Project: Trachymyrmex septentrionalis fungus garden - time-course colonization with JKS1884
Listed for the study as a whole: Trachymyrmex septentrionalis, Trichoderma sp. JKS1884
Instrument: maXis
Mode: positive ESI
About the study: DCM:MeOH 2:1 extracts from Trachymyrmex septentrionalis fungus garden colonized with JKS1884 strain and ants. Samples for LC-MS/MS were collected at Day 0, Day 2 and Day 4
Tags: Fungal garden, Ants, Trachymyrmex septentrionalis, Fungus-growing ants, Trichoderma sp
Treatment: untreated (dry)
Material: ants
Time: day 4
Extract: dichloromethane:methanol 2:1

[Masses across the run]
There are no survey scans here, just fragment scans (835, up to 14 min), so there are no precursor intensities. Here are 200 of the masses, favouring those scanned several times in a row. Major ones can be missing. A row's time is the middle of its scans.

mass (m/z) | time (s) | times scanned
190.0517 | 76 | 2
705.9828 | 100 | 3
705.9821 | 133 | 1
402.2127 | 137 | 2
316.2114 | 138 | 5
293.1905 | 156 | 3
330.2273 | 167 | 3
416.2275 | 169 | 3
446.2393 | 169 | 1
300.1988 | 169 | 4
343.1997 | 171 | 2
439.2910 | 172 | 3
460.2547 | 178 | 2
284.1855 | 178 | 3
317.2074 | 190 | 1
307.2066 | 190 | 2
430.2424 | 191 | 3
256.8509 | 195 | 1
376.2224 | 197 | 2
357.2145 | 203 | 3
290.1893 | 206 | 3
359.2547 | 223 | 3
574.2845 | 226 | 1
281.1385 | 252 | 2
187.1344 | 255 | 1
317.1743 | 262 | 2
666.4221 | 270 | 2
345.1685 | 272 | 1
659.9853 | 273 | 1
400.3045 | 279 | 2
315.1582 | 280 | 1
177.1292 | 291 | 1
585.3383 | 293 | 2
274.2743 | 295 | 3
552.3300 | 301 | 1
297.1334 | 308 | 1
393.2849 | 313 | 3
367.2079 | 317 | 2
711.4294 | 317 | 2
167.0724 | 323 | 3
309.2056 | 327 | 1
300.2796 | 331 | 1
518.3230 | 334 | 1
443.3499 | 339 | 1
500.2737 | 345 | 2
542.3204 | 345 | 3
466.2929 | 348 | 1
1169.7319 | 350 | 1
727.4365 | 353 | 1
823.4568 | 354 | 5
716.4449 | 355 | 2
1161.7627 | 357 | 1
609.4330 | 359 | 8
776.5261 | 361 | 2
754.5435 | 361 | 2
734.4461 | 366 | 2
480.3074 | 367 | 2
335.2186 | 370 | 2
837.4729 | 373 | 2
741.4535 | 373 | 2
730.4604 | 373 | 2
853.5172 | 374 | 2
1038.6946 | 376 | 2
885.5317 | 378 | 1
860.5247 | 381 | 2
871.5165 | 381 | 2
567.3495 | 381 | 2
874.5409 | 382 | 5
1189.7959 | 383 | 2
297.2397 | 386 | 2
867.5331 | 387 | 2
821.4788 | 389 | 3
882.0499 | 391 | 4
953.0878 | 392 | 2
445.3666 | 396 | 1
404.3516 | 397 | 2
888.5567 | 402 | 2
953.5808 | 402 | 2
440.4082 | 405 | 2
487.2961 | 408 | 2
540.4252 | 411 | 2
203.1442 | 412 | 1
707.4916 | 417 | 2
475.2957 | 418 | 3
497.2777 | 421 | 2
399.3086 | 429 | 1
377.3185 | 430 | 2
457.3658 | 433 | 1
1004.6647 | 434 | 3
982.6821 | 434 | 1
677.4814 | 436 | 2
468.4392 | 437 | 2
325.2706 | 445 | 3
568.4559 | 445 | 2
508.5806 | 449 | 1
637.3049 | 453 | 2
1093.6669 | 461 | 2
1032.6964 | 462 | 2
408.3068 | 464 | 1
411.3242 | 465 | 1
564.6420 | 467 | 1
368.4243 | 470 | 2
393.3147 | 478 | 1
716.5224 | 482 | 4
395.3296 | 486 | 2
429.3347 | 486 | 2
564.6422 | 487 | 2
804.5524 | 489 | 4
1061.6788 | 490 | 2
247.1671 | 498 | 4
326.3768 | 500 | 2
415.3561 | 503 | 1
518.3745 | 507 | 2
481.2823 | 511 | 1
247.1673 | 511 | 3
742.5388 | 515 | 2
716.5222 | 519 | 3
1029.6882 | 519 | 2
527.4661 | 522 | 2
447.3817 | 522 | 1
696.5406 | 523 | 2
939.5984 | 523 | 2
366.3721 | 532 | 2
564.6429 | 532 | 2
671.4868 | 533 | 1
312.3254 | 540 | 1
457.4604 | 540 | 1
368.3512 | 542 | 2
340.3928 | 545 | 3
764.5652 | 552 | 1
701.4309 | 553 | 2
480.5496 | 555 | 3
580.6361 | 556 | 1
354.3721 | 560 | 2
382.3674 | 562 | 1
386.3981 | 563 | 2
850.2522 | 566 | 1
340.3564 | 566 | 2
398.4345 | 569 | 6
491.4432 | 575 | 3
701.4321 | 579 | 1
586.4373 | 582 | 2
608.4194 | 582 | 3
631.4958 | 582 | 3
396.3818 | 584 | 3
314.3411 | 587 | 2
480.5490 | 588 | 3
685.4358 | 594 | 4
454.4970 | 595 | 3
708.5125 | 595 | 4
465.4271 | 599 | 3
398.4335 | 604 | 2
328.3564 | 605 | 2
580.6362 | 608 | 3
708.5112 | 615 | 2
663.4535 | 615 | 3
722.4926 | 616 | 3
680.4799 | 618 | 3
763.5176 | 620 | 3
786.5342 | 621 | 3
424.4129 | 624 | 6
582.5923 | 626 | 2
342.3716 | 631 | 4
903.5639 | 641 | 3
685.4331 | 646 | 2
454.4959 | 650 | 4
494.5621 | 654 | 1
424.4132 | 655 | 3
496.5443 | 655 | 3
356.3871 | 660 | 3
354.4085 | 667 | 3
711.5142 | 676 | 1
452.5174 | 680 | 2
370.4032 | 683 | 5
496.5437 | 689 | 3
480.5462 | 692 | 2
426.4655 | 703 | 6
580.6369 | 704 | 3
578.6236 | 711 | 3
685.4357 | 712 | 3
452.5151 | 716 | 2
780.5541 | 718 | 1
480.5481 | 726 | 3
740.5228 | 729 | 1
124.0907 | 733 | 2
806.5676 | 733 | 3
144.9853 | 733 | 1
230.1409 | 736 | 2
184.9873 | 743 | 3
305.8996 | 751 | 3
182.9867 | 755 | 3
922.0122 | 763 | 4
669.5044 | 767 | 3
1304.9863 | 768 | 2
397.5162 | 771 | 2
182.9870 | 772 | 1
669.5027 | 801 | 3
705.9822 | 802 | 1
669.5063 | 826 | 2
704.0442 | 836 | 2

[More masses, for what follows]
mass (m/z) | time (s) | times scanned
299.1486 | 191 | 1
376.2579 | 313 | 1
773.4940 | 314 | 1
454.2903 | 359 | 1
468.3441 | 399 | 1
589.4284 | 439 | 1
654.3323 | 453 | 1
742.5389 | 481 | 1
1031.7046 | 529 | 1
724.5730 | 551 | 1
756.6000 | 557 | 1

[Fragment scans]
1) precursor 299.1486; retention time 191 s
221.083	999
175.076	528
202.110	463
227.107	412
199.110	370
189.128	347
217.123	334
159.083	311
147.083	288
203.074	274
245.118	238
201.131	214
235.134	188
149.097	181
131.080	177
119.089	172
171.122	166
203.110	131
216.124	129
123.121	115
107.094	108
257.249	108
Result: Likely Hydroheptilidic-acid, CC(C)C1CCC2(O)COC(=O)C2C1C=C(CO)C(=O)O (C15H22O6, [M+H]+).

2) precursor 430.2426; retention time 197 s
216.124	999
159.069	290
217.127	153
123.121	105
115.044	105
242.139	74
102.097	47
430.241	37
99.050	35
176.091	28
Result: Likely COC(=O)CCC(=O)OCCN1C(C)(C)CC(OC(=O)CCC(=O)OC)CC1(C)C (C21H35NO8, [M+H]+).
Peak formulas, by exact mass:
- 159.069 = C10H9NO+•
- 216.124 = C10H18NO4+
- 242.139 = C12H20NO4+
- 430.241 = C21H36NO8+ precursor
Structure candidates for C21H35NO8 [M+H]+, most likely first:
- COC(=O)CCC(=O)OCCN1C(C)(C)CC(OC(=O)CCC(=O)OC)CC1(C)C 78%
- other 22%

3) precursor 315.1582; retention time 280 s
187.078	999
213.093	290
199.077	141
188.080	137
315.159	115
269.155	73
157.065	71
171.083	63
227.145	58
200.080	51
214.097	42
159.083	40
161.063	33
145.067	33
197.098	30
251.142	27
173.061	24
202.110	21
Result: Tentatively CC(=O)c1ccc2c(c1)C(=O)CC1C(C)(C(=O)O)CCCC21C (C19H22O4, [M+H]+). Likely class: Prenol lipids.
Peak formulas, by exact mass:
- 157.065 = C11H9O+
- 187.078 = C12H11O2+
- 199.077 = C13H11O2+
- 213.093 = C14H13O2+
- 227.145 = C16H19O+ (C3H4O3 lost)
- 269.155 = C18H21O2+ (CH2O2 lost)
- 315.159 = C19H23O4+ precursor
Structure candidates for C19H22O4 [M+H]+, most likely first:
- CC(=O)c1ccc2c(c1)C(=O)CC1C(C)(C(=O)O)CCCC21C 60%
- other 40%

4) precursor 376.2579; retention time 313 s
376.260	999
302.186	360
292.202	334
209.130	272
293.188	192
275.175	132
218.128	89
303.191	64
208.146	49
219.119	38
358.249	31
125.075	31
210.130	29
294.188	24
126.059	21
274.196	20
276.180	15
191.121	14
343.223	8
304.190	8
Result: Likely CC(C)(C)C(=O)Nc1cc(NC(=O)C(C)(C)C)cc(NC(=O)C(C)(C)C)c1 (C21H33N3O3, [M+H]+). Likely class: Benzene and substituted derivatives.
Peak formulas, by exact mass:
- 208.146 = C11H18N3O+
- 209.130 = C11H17N2O2+
- 275.175 = C16H23N2O2+ from *c1cc(NC(=O)C(C)(C)C)cc(NC(=O)C(C)(C)C)c1
- 292.202 = C16H26N3O2+ from *Nc1cc(NC(=O)C(C)(C)C)cc(NC(=O)C(C)(C)C)c1
- 293.188 = C16H25N2O3+ (C5H9N lost)
- 294.188 = C20H24NO+
- 302.186 = C17H24N3O2+ (C4H10O lost)
- 358.249 = C21H32N3O2+ (H2O lost)
- 376.260 = C21H34N3O3+ precursor
Structure candidates for C21H33N3O3 [M+H]+, most likely first:
- CC(C)(C)C(=O)Nc1cc(NC(=O)C(C)(C)C)cc(NC(=O)C(C)(C)C)c1 71%
- other 29%

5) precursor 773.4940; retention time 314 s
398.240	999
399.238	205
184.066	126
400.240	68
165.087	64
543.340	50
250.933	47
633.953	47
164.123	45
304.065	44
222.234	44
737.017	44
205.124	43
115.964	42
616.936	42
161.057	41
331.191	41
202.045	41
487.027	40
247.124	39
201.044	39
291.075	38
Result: Appears at about the same time as scan 4, and the two masses fit one molecule, C21H33N3O3, as [M+H]+ there and [2M+Na]+ here. Tentatively CC(C)(C)C(=O)Nc1cc(NC(=O)C(C)(C)C)cc(NC(=O)C(C)(C)C)c1 (C21H33N3O3, [2M+Na]+). Likely class: Benzene and substituted derivatives. Another ion of the same compound would help confirm this.
Peak formulas, by exact mass:
- 202.045 = C4H9N3NaO5+
- 205.124 = C13H17O2+
- 543.340 = C29H48N2NaO6+

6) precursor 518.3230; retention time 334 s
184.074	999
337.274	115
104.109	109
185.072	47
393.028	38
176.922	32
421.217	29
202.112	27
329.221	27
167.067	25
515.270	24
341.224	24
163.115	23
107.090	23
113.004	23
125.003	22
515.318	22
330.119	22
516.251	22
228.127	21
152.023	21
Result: Likely the lipid LPC 18:3 (C26H48NO7P, [M+H]+).
Peak formulas, by exact mass:
- 184.074 = C5H15NO4P+
- 337.274 = C21H37O3+

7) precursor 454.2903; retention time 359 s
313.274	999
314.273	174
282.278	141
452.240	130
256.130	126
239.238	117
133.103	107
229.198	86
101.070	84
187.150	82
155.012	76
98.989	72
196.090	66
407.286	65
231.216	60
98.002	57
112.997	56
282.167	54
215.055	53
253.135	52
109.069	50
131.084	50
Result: lysophosphatidylethanolamine; LPE 16:0; C21H44NO7P; [M+H]+.
Peak formulas, by exact mass:
- 133.103 = C10H13+
- 155.012 = C3H8O5P+
- 187.150 = C14H19+
- 239.238 = C16H31O+
- 256.130 = C9H23NO5P+
- 313.274 = C19H37O3+

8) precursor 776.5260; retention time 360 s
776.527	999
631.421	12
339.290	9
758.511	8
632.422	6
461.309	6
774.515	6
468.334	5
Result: [M+Na]+ of C38H71N7O8; a weak lead is Hypocrin NPDG C, CCCCCCCC(=O)NC(C)(C)C(=O)NCC(=O)NC(CC(C)C)C(=O)NC(C)(C)C(=O)NCC(=O)NC(C(=O)NC(CO)CC(C)C)C(C)CC or something close to it. Likely class: Polypeptides. Another ion of the same compound would help confirm this.

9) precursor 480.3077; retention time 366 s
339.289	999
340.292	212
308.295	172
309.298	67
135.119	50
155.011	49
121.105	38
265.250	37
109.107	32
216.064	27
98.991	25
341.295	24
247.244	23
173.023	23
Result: Level 3: LPE 18:1 | C23H46NO7P | [M+H]+. Double-bond position and branching are not determined.
Peak formulas, by exact mass:
- 155.011 = C3H8O5P+
- 308.295 = C20H38NO+
- 339.289 = C21H39O3+

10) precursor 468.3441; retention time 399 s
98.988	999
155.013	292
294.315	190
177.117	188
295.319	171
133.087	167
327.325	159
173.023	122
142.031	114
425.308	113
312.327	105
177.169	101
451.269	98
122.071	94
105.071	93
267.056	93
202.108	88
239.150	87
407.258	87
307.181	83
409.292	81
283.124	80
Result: A weak lead: LPE O-18:0, C23H50NO6P, [M+H]+.
Peak formulas, by exact mass:
- 105.071 = C8H9+
- 173.023 = C3H10O6P+
- 177.117 = C11H15NO+•
- 312.327 = C20H42NO+

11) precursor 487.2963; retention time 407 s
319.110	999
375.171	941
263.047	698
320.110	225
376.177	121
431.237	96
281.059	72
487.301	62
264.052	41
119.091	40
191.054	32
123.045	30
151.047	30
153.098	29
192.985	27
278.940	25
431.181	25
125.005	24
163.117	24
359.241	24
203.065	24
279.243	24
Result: Tentatively CC(C)(C)c1cc2c(c(C(C)(C)C)c1)OP(=O)(O)Oc1c(cc(C(C)(C)C)cc1C(C)(C)C)C2 (C29H43O4P, [M+H]+).
Peak formulas, by exact mass:
- 263.047 = C13H12O4P+
- 319.110 = C17H20O4P+
- 375.171 = C21H28O4P+
- 431.237 = C25H36O4P+ (C4H8 lost)
- 487.301 = C29H44O4P+ precursor
Structure candidates for C29H43O4P [M+H]+, most likely first:
- CC(C)(C)c1cc2c(c(C(C)(C)C)c1)OP(=O)(O)Oc1c(cc(C(C)(C)C)cc1C(C)(C)C)C2 57%
- other 43%

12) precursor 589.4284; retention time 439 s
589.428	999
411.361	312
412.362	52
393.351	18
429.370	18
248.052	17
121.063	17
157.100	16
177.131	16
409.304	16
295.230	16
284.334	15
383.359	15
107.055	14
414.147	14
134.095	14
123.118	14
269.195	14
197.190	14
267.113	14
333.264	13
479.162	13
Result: [M+Na]+ of C30H62O9; a weak lead is CCCCCCCCCCCCCCOCCOCCOCCOCCOCCOCCOCCOCCO or something close to it. Another ion of the same compound would help confirm this.
Peak formulas, by exact mass:
- 123.118 = C9H15+
- 197.190 = C13H25O+
- 295.230 = C18H31O3+
- 333.264 = C18H37O5+
- 589.428 = C30H62NaO9+ precursor

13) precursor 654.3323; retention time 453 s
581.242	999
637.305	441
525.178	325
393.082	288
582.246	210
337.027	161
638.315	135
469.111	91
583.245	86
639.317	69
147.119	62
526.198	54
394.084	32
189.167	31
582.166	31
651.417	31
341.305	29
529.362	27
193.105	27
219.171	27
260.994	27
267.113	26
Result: Tentatively CC(C)(C)c1ccc(OP2(=O)OCC3(CO2)COP(=O)(Oc2ccc(C(C)(C)C)cc2C(C)(C)C)OC3)c(C(C)(C)C)c1 (C33H50O8P2, [M+NH4]+). A better scan would help confirm this.
Peak formulas, by exact mass:
- 581.242 = C29H43O8P2+ (C4H11N lost)
- 637.305 = C33H51O8P2+ (NH3 lost)
- 638.315 = C33H52O8P2+•
Structure candidates for C33H50O8P2 [M+NH4]+, most likely first:
- CC(C)(C)c1ccc(OP2(=O)OCC3(CO2)COP(=O)(Oc2ccc(C(C)(C)C)cc2C(C)(C)C)OC3)c(C(C)(C)C)c1 60%
- other 40%

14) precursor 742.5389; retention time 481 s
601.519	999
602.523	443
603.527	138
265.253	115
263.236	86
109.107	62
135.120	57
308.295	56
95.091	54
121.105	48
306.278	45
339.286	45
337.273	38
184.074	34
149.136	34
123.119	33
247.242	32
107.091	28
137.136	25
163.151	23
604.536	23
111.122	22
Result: PE 36:3, C41H76NO8P, [M+H]+; phosphatidylethanolamine by its class-specific fragments.
Peak formulas, by exact mass:
- 265.253 = C18H33O+
- 308.295 = C20H38NO+
- 601.519 = C39H69O4+

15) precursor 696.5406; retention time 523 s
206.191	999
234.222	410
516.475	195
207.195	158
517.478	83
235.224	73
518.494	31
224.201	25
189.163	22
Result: A weak lead: HexCer 34:3;O2, C40H73NO8, [M+H]+.
Peak formulas, by exact mass:
- 206.191 = C14H24N+
- 234.222 = C16H28N+

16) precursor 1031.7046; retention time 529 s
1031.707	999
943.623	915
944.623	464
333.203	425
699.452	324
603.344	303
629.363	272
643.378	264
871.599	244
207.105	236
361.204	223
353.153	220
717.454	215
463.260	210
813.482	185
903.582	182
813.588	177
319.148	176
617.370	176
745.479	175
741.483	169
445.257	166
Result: [M+Na]+ of C61H101O9P; a weak lead is mannosyl undecaprenyl phosphate, CC(C)=CCCC(C)=CCCC(C)=CCCC(C)=CCCC(C)=CCCC(C)=CCCC(C)=CCCC(C)=CCCC(C)=CCCC(C)=CCCC(C)=CCOP(=O)(O)OC1OC(CO)C(O)C(O)C1O or something close to it. Another ion of the same compound would help confirm this.
Peak formulas, by exact mass:
- 333.203 = C18H30NaO4+
- 361.204 = C21H29O5+
- 741.483 = C42H71NaO7P+
- 745.479 = C41H71NaO8P+
- 871.599 = C53H85NaO6P+
- 943.623 = C56H89NaO8P+ (C5H12O lost)
- 1031.707 = C61H101NaO9P+ precursor

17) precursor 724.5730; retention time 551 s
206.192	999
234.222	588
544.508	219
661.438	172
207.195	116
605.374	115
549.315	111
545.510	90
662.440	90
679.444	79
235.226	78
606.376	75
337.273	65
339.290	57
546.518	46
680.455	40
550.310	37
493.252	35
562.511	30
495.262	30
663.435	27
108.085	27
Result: A weak lead: HexCer 36:3;O2, C42H77NO8, [M+H]+.
Peak formulas, by exact mass:
- 206.192 = C14H24N+
- 234.222 = C16H28N+
- 339.290 = C21H39O3+

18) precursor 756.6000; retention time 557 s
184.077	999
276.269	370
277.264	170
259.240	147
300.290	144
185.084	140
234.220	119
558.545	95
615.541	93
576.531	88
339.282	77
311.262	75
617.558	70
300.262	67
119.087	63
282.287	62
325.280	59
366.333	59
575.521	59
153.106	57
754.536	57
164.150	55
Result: A weak lead: SM 37:4;O2, C42H79N2O6P, [M+NH4]+.
Peak formulas, by exact mass:
- 119.087 = C9H11+
- 184.077 = C12H10NO+
- 234.220 = C11H28N3O2+
- 259.240 = C14H31N2O2+
- 276.269 = C19H34N+
- 277.264 = C18H33N2+
- 300.290 = C18H38NO2+

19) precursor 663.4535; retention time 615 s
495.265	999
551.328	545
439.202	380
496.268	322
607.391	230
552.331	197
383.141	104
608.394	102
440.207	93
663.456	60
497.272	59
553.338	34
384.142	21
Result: Putatively Tris(2,4-di-tert-butylphenyl)phosphate (C42H63O4P, [M+H]+): CC(C)(C)c1ccc(OP(=O)(Oc2ccc(C(C)(C)C)cc2C(C)(C)C)Oc2ccc(C(C)(C)C)cc2C(C)(C)C)c(C(C)(C)C)c1.
Peak formulas, by exact mass:
- 383.141 = C22H24O4P+
- 551.328 = C34H48O4P+
- 607.391 = C38H56O4P+ (C4H8 lost)
- 663.456 = C42H64O4P+ precursor

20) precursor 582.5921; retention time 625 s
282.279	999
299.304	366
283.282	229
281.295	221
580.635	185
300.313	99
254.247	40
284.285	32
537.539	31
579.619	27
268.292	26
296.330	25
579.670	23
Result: [M+NH4]+ of C36H72N2O2; a weak lead is N-[2-(hexadecanoylamino)ethyl]octadecanamide, CCCCCCCCCCCCCCCCCC(=O)NCCNC(=O)CCCCCCCCCCCCCCC or something close to it. A better scan would help confirm this.
Peak formulas, by exact mass:
- 281.295 = C18H37N2+
- 282.279 = C18H36NO+

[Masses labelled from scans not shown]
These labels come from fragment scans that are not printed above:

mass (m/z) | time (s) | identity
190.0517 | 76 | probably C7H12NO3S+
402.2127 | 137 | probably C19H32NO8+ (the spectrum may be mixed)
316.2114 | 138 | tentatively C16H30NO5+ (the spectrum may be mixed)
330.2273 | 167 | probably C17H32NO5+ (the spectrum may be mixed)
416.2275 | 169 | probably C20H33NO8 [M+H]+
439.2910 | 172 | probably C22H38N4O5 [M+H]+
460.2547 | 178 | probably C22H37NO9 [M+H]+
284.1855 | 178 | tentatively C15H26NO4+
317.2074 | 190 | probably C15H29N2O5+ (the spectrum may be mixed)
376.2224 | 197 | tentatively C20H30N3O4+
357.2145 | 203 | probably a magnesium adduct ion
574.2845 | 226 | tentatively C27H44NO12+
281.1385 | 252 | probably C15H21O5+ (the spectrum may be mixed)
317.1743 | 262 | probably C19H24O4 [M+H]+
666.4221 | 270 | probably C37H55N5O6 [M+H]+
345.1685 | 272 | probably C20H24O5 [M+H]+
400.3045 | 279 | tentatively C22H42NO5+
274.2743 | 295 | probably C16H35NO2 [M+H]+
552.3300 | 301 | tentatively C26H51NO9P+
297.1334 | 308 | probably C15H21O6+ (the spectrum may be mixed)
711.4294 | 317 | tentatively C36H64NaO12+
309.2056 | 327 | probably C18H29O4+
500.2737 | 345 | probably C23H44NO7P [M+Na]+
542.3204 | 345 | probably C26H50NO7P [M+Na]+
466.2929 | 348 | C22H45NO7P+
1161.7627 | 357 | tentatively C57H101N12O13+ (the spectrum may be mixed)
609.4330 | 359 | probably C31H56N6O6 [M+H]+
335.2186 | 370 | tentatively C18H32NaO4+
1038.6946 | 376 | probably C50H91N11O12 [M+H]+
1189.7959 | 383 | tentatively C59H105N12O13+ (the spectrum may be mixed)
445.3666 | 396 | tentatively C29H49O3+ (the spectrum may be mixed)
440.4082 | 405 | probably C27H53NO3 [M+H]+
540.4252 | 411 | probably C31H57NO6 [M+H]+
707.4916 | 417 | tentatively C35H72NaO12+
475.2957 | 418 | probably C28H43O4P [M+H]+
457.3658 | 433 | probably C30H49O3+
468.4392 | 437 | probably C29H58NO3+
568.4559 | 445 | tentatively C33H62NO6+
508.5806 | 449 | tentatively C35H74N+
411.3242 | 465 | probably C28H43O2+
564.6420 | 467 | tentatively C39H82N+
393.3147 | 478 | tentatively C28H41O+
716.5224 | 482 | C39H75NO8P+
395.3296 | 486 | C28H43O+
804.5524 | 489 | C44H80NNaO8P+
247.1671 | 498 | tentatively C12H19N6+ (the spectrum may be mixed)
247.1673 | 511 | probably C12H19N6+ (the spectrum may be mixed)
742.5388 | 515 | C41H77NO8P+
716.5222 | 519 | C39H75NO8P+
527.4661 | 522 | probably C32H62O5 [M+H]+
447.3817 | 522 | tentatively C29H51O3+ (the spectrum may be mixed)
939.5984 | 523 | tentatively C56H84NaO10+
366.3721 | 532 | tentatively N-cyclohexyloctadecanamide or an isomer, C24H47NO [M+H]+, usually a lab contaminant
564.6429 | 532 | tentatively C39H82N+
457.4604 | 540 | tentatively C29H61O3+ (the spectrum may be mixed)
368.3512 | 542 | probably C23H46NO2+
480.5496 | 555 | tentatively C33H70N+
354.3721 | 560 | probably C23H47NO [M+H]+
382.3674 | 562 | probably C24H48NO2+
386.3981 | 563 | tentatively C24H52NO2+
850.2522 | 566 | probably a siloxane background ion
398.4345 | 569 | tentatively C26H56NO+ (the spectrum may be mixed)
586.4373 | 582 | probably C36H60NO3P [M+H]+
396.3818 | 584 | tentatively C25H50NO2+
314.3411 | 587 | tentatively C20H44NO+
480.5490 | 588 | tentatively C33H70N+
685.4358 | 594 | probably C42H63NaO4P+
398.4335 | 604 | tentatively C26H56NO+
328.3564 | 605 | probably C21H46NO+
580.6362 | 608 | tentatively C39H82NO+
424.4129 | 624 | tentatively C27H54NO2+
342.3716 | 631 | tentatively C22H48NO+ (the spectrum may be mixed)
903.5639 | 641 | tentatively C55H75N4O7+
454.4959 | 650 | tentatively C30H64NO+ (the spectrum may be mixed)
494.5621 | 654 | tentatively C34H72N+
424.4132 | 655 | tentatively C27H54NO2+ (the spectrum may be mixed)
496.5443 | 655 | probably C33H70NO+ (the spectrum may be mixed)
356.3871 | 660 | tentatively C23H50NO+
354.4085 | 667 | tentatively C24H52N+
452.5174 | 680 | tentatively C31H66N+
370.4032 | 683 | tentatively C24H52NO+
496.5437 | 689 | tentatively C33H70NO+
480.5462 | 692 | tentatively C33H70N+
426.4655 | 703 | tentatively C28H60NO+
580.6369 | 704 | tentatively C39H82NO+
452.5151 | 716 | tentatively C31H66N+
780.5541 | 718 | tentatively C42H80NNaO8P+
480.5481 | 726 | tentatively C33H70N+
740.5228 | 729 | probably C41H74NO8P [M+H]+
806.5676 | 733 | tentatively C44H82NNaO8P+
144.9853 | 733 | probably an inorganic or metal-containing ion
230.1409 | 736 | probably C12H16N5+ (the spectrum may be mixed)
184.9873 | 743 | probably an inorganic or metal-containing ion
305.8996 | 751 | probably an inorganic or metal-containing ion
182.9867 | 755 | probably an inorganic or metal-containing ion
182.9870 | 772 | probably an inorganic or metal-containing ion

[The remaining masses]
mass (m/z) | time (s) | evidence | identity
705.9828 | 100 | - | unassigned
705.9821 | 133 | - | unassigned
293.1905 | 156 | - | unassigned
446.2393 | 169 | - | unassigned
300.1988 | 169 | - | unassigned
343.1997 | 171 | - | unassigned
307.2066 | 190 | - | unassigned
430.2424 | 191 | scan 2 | likely COC(=O)CCC(=O)OCCN1C(C)(C)CC(OC(=O)CCC(=O)OC)CC1(C)C, C21H35NO8 [M+H]+, usually a lab contaminant
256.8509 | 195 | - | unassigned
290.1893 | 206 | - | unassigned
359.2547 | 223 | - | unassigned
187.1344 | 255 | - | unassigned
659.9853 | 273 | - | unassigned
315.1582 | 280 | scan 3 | tentatively CC(=O)c1ccc2c(c1)C(=O)CC1C(C)(C(=O)O)CCCC21C, C19H22O4 [M+H]+
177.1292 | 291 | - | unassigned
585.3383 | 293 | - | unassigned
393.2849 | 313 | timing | probably [M+NH4]+ of the molecule that gives 376.2579 (C21H33N3O3), usually a lab contaminant
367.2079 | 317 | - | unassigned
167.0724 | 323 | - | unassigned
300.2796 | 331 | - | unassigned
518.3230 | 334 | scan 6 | likely LPC 18:3, C26H48NO7P [M+H]+
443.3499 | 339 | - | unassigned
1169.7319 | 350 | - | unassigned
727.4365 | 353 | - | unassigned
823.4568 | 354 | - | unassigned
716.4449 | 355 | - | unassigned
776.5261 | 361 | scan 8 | tentatively Hypocrin NPDG C or an isomer, C38H71N7O8 [M+Na]+
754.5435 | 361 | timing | probably [M+H]+ of the molecule that gives 776.5261 (tentatively Hypocrin NPDG C or an isomer)
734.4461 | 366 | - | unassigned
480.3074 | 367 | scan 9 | LPE 18:1, C23H46NO7P [M+H]+
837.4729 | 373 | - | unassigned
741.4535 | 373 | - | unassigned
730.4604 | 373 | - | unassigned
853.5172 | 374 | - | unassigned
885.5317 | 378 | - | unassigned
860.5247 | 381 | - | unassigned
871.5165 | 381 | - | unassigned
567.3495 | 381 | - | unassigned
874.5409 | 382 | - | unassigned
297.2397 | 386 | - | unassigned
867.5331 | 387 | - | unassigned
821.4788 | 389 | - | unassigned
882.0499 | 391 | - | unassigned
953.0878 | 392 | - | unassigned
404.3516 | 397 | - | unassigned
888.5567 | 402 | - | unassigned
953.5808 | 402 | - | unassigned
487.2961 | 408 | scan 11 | tentatively CC(C)(C)c1cc2c(c(C(C)(C)C)c1)OP(=O)(O)Oc1c(cc(C(C)(C)C)cc1C(C)(C)C)C2, C29H43O4P [M+H]+, usually a lab contaminant
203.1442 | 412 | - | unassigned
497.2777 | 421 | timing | probably [M+Na]+ of the molecule that gives 475.2957 (C28H43O4P)
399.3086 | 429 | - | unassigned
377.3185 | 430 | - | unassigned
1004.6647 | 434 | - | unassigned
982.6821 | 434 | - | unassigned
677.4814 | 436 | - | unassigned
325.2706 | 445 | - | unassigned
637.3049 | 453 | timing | probably [M+H]+ of the molecule that gives 654.3323 (C33H50O8P2), usually a lab contaminant
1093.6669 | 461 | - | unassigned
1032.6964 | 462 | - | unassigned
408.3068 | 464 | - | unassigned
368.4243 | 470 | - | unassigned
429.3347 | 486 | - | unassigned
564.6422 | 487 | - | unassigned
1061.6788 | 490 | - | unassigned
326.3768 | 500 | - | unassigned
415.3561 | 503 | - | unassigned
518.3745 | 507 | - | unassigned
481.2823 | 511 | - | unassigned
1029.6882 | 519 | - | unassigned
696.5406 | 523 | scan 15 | tentatively HexCer 34:3;O2, C40H73NO8 [M+H]+
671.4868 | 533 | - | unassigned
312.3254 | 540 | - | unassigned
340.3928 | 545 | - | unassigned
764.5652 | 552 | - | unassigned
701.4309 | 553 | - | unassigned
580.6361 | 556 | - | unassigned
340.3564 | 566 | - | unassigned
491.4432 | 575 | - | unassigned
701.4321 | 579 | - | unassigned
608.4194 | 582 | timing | probably [M+Na]+ of the molecule that gives 586.4373 (C36H60NO3P)
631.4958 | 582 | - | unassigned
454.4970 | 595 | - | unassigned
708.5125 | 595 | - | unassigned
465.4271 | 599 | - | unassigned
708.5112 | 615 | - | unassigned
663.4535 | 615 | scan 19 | putatively Tris(2,4-di-tert-butylphenyl)phosphate, C42H63O4P [M+H]+, usually a lab contaminant
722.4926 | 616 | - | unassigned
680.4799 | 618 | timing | probably [M+NH4]+ of the molecule that gives 663.4535 (putatively Tris(2,4-di-tert-butylphenyl)phosphate), usually a lab contaminant
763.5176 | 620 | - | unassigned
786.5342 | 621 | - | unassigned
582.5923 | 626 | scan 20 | tentatively N-[2-(hexadecanoylamino)ethyl]octadecanamide or an isomer, C36H72N2O2 [M+NH4]+, usually a lab contaminant
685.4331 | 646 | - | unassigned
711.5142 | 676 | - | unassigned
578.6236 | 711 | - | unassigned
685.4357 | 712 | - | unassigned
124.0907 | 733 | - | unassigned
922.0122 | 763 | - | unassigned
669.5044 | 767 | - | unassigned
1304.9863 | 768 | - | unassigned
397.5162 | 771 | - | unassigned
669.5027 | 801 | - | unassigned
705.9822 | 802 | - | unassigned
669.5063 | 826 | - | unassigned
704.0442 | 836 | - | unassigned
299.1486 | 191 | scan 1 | likely Hydroheptilidic-acid, C15H22O6 [M+H]+
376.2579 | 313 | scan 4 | likely CC(C)(C)C(=O)Nc1cc(NC(=O)C(C)(C)C)cc(NC(=O)C(C)(C)C)c1, C21H33N3O3 [M+H]+, usually a lab contaminant
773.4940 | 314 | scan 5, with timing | probably [2M+Na]+ of the molecule that gives 376.2579 (C21H33N3O3), usually a lab contaminant
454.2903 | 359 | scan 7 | LPE 16:0, C21H44NO7P [M+H]+
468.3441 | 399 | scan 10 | tentatively LPE O-18:0, C23H50NO6P [M+H]+
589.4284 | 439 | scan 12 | tentatively CCCCCCCCCCCCCCOCCOCCOCCOCCOCCOCCOCCOCCO or an isomer, C30H62O9 [M+Na]+, usually a lab contaminant
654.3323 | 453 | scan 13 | tentatively CC(C)(C)c1ccc(OP2(=O)OCC3(CO2)COP(=O)(Oc2ccc(C(C)(C)C)cc2C(C)(C)C)OC3)c(C(C)(C)C)c1, C33H50O8P2 [M+NH4]+, usually a lab contaminant
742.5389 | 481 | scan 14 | PE 36:3, C41H76NO8P [M+H]+
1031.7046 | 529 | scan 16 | tentatively mannosyl undecaprenyl phosphate or an isomer, C61H101O9P [M+Na]+
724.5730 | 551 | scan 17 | tentatively HexCer 36:3;O2, C42H77NO8 [M+H]+
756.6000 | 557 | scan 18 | tentatively SM 37:4;O2, C42H79N2O6P [M+NH4]+

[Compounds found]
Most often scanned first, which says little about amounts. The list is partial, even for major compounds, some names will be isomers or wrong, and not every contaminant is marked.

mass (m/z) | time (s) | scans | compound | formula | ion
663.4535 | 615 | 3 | putatively Tris(2,4-di-tert-butylphenyl)phosphate, usually a lab contaminant | C42H63O4P | [M+H]+
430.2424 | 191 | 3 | likely COC(=O)CCC(=O)OCCN1C(C)(C)CC(OC(=O)CCC(=O)OC)CC1(C)C, usually a lab contaminant | C21H35NO8 | [M+H]+
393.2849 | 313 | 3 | likely CC(C)(C)C(=O)Nc1cc(NC(=O)C(C)(C)C)cc(NC(=O)C(C)(C)C)c1, usually a lab contaminant | C21H33N3O3 | probably [M+NH4]+
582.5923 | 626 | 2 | tentatively N-[2-(hexadecanoylamino)ethyl]octadecanamide or an isomer, usually a lab contaminant | C36H72N2O2 | [M+NH4]+
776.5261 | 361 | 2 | tentatively Hypocrin NPDG C or an isomer | C38H71N7O8 | [M+Na]+
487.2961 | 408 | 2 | tentatively CC(C)(C)c1cc2c(c(C(C)(C)C)c1)OP(=O)(O)Oc1c(cc(C(C)(C)C)cc1C(C)(C)C)C2, usually a lab contaminant | C29H43O4P | [M+H]+
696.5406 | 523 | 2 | tentatively HexCer 34:3;O2 | C40H73NO8 | [M+H]+
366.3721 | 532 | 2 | tentatively N-cyclohexyloctadecanamide or an isomer, usually a lab contaminant | C24H47NO | [M+H]+
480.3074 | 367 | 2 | LPE 18:1 | C23H46NO7P | [M+H]+
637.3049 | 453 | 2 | tentatively CC(C)(C)c1ccc(OP2(=O)OCC3(CO2)COP(=O)(Oc2ccc(C(C)(C)C)cc2C(C)(C)C)OC3)c(C(C)(C)C)c1, usually a lab contaminant | C33H50O8P2 | probably [M+H]+
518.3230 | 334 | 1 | likely LPC 18:3 | C26H48NO7P | [M+H]+
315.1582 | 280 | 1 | tentatively CC(=O)c1ccc2c(c1)C(=O)CC1C(C)(C(=O)O)CCCC21C | C19H22O4 | [M+H]+
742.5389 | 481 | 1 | PE 36:3 | C41H76NO8P | [M+H]+
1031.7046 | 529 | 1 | tentatively mannosyl undecaprenyl phosphate or an isomer | C61H101O9P | [M+Na]+
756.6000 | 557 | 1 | tentatively SM 37:4;O2 | C42H79N2O6P | [M+NH4]+
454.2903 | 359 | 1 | LPE 16:0 | C21H44NO7P | [M+H]+
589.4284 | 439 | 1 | tentatively CCCCCCCCCCCCCCOCCOCCOCCOCCOCCOCCOCCOCCO or an isomer, usually a lab contaminant | C30H62O9 | [M+Na]+
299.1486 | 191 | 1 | likely Hydroheptilidic-acid | C15H22O6 | [M+H]+
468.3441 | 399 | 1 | tentatively LPE O-18:0 | C23H50NO6P | [M+H]+
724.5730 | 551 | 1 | tentatively HexCer 36:3;O2 | C42H77NO8 | [M+H]+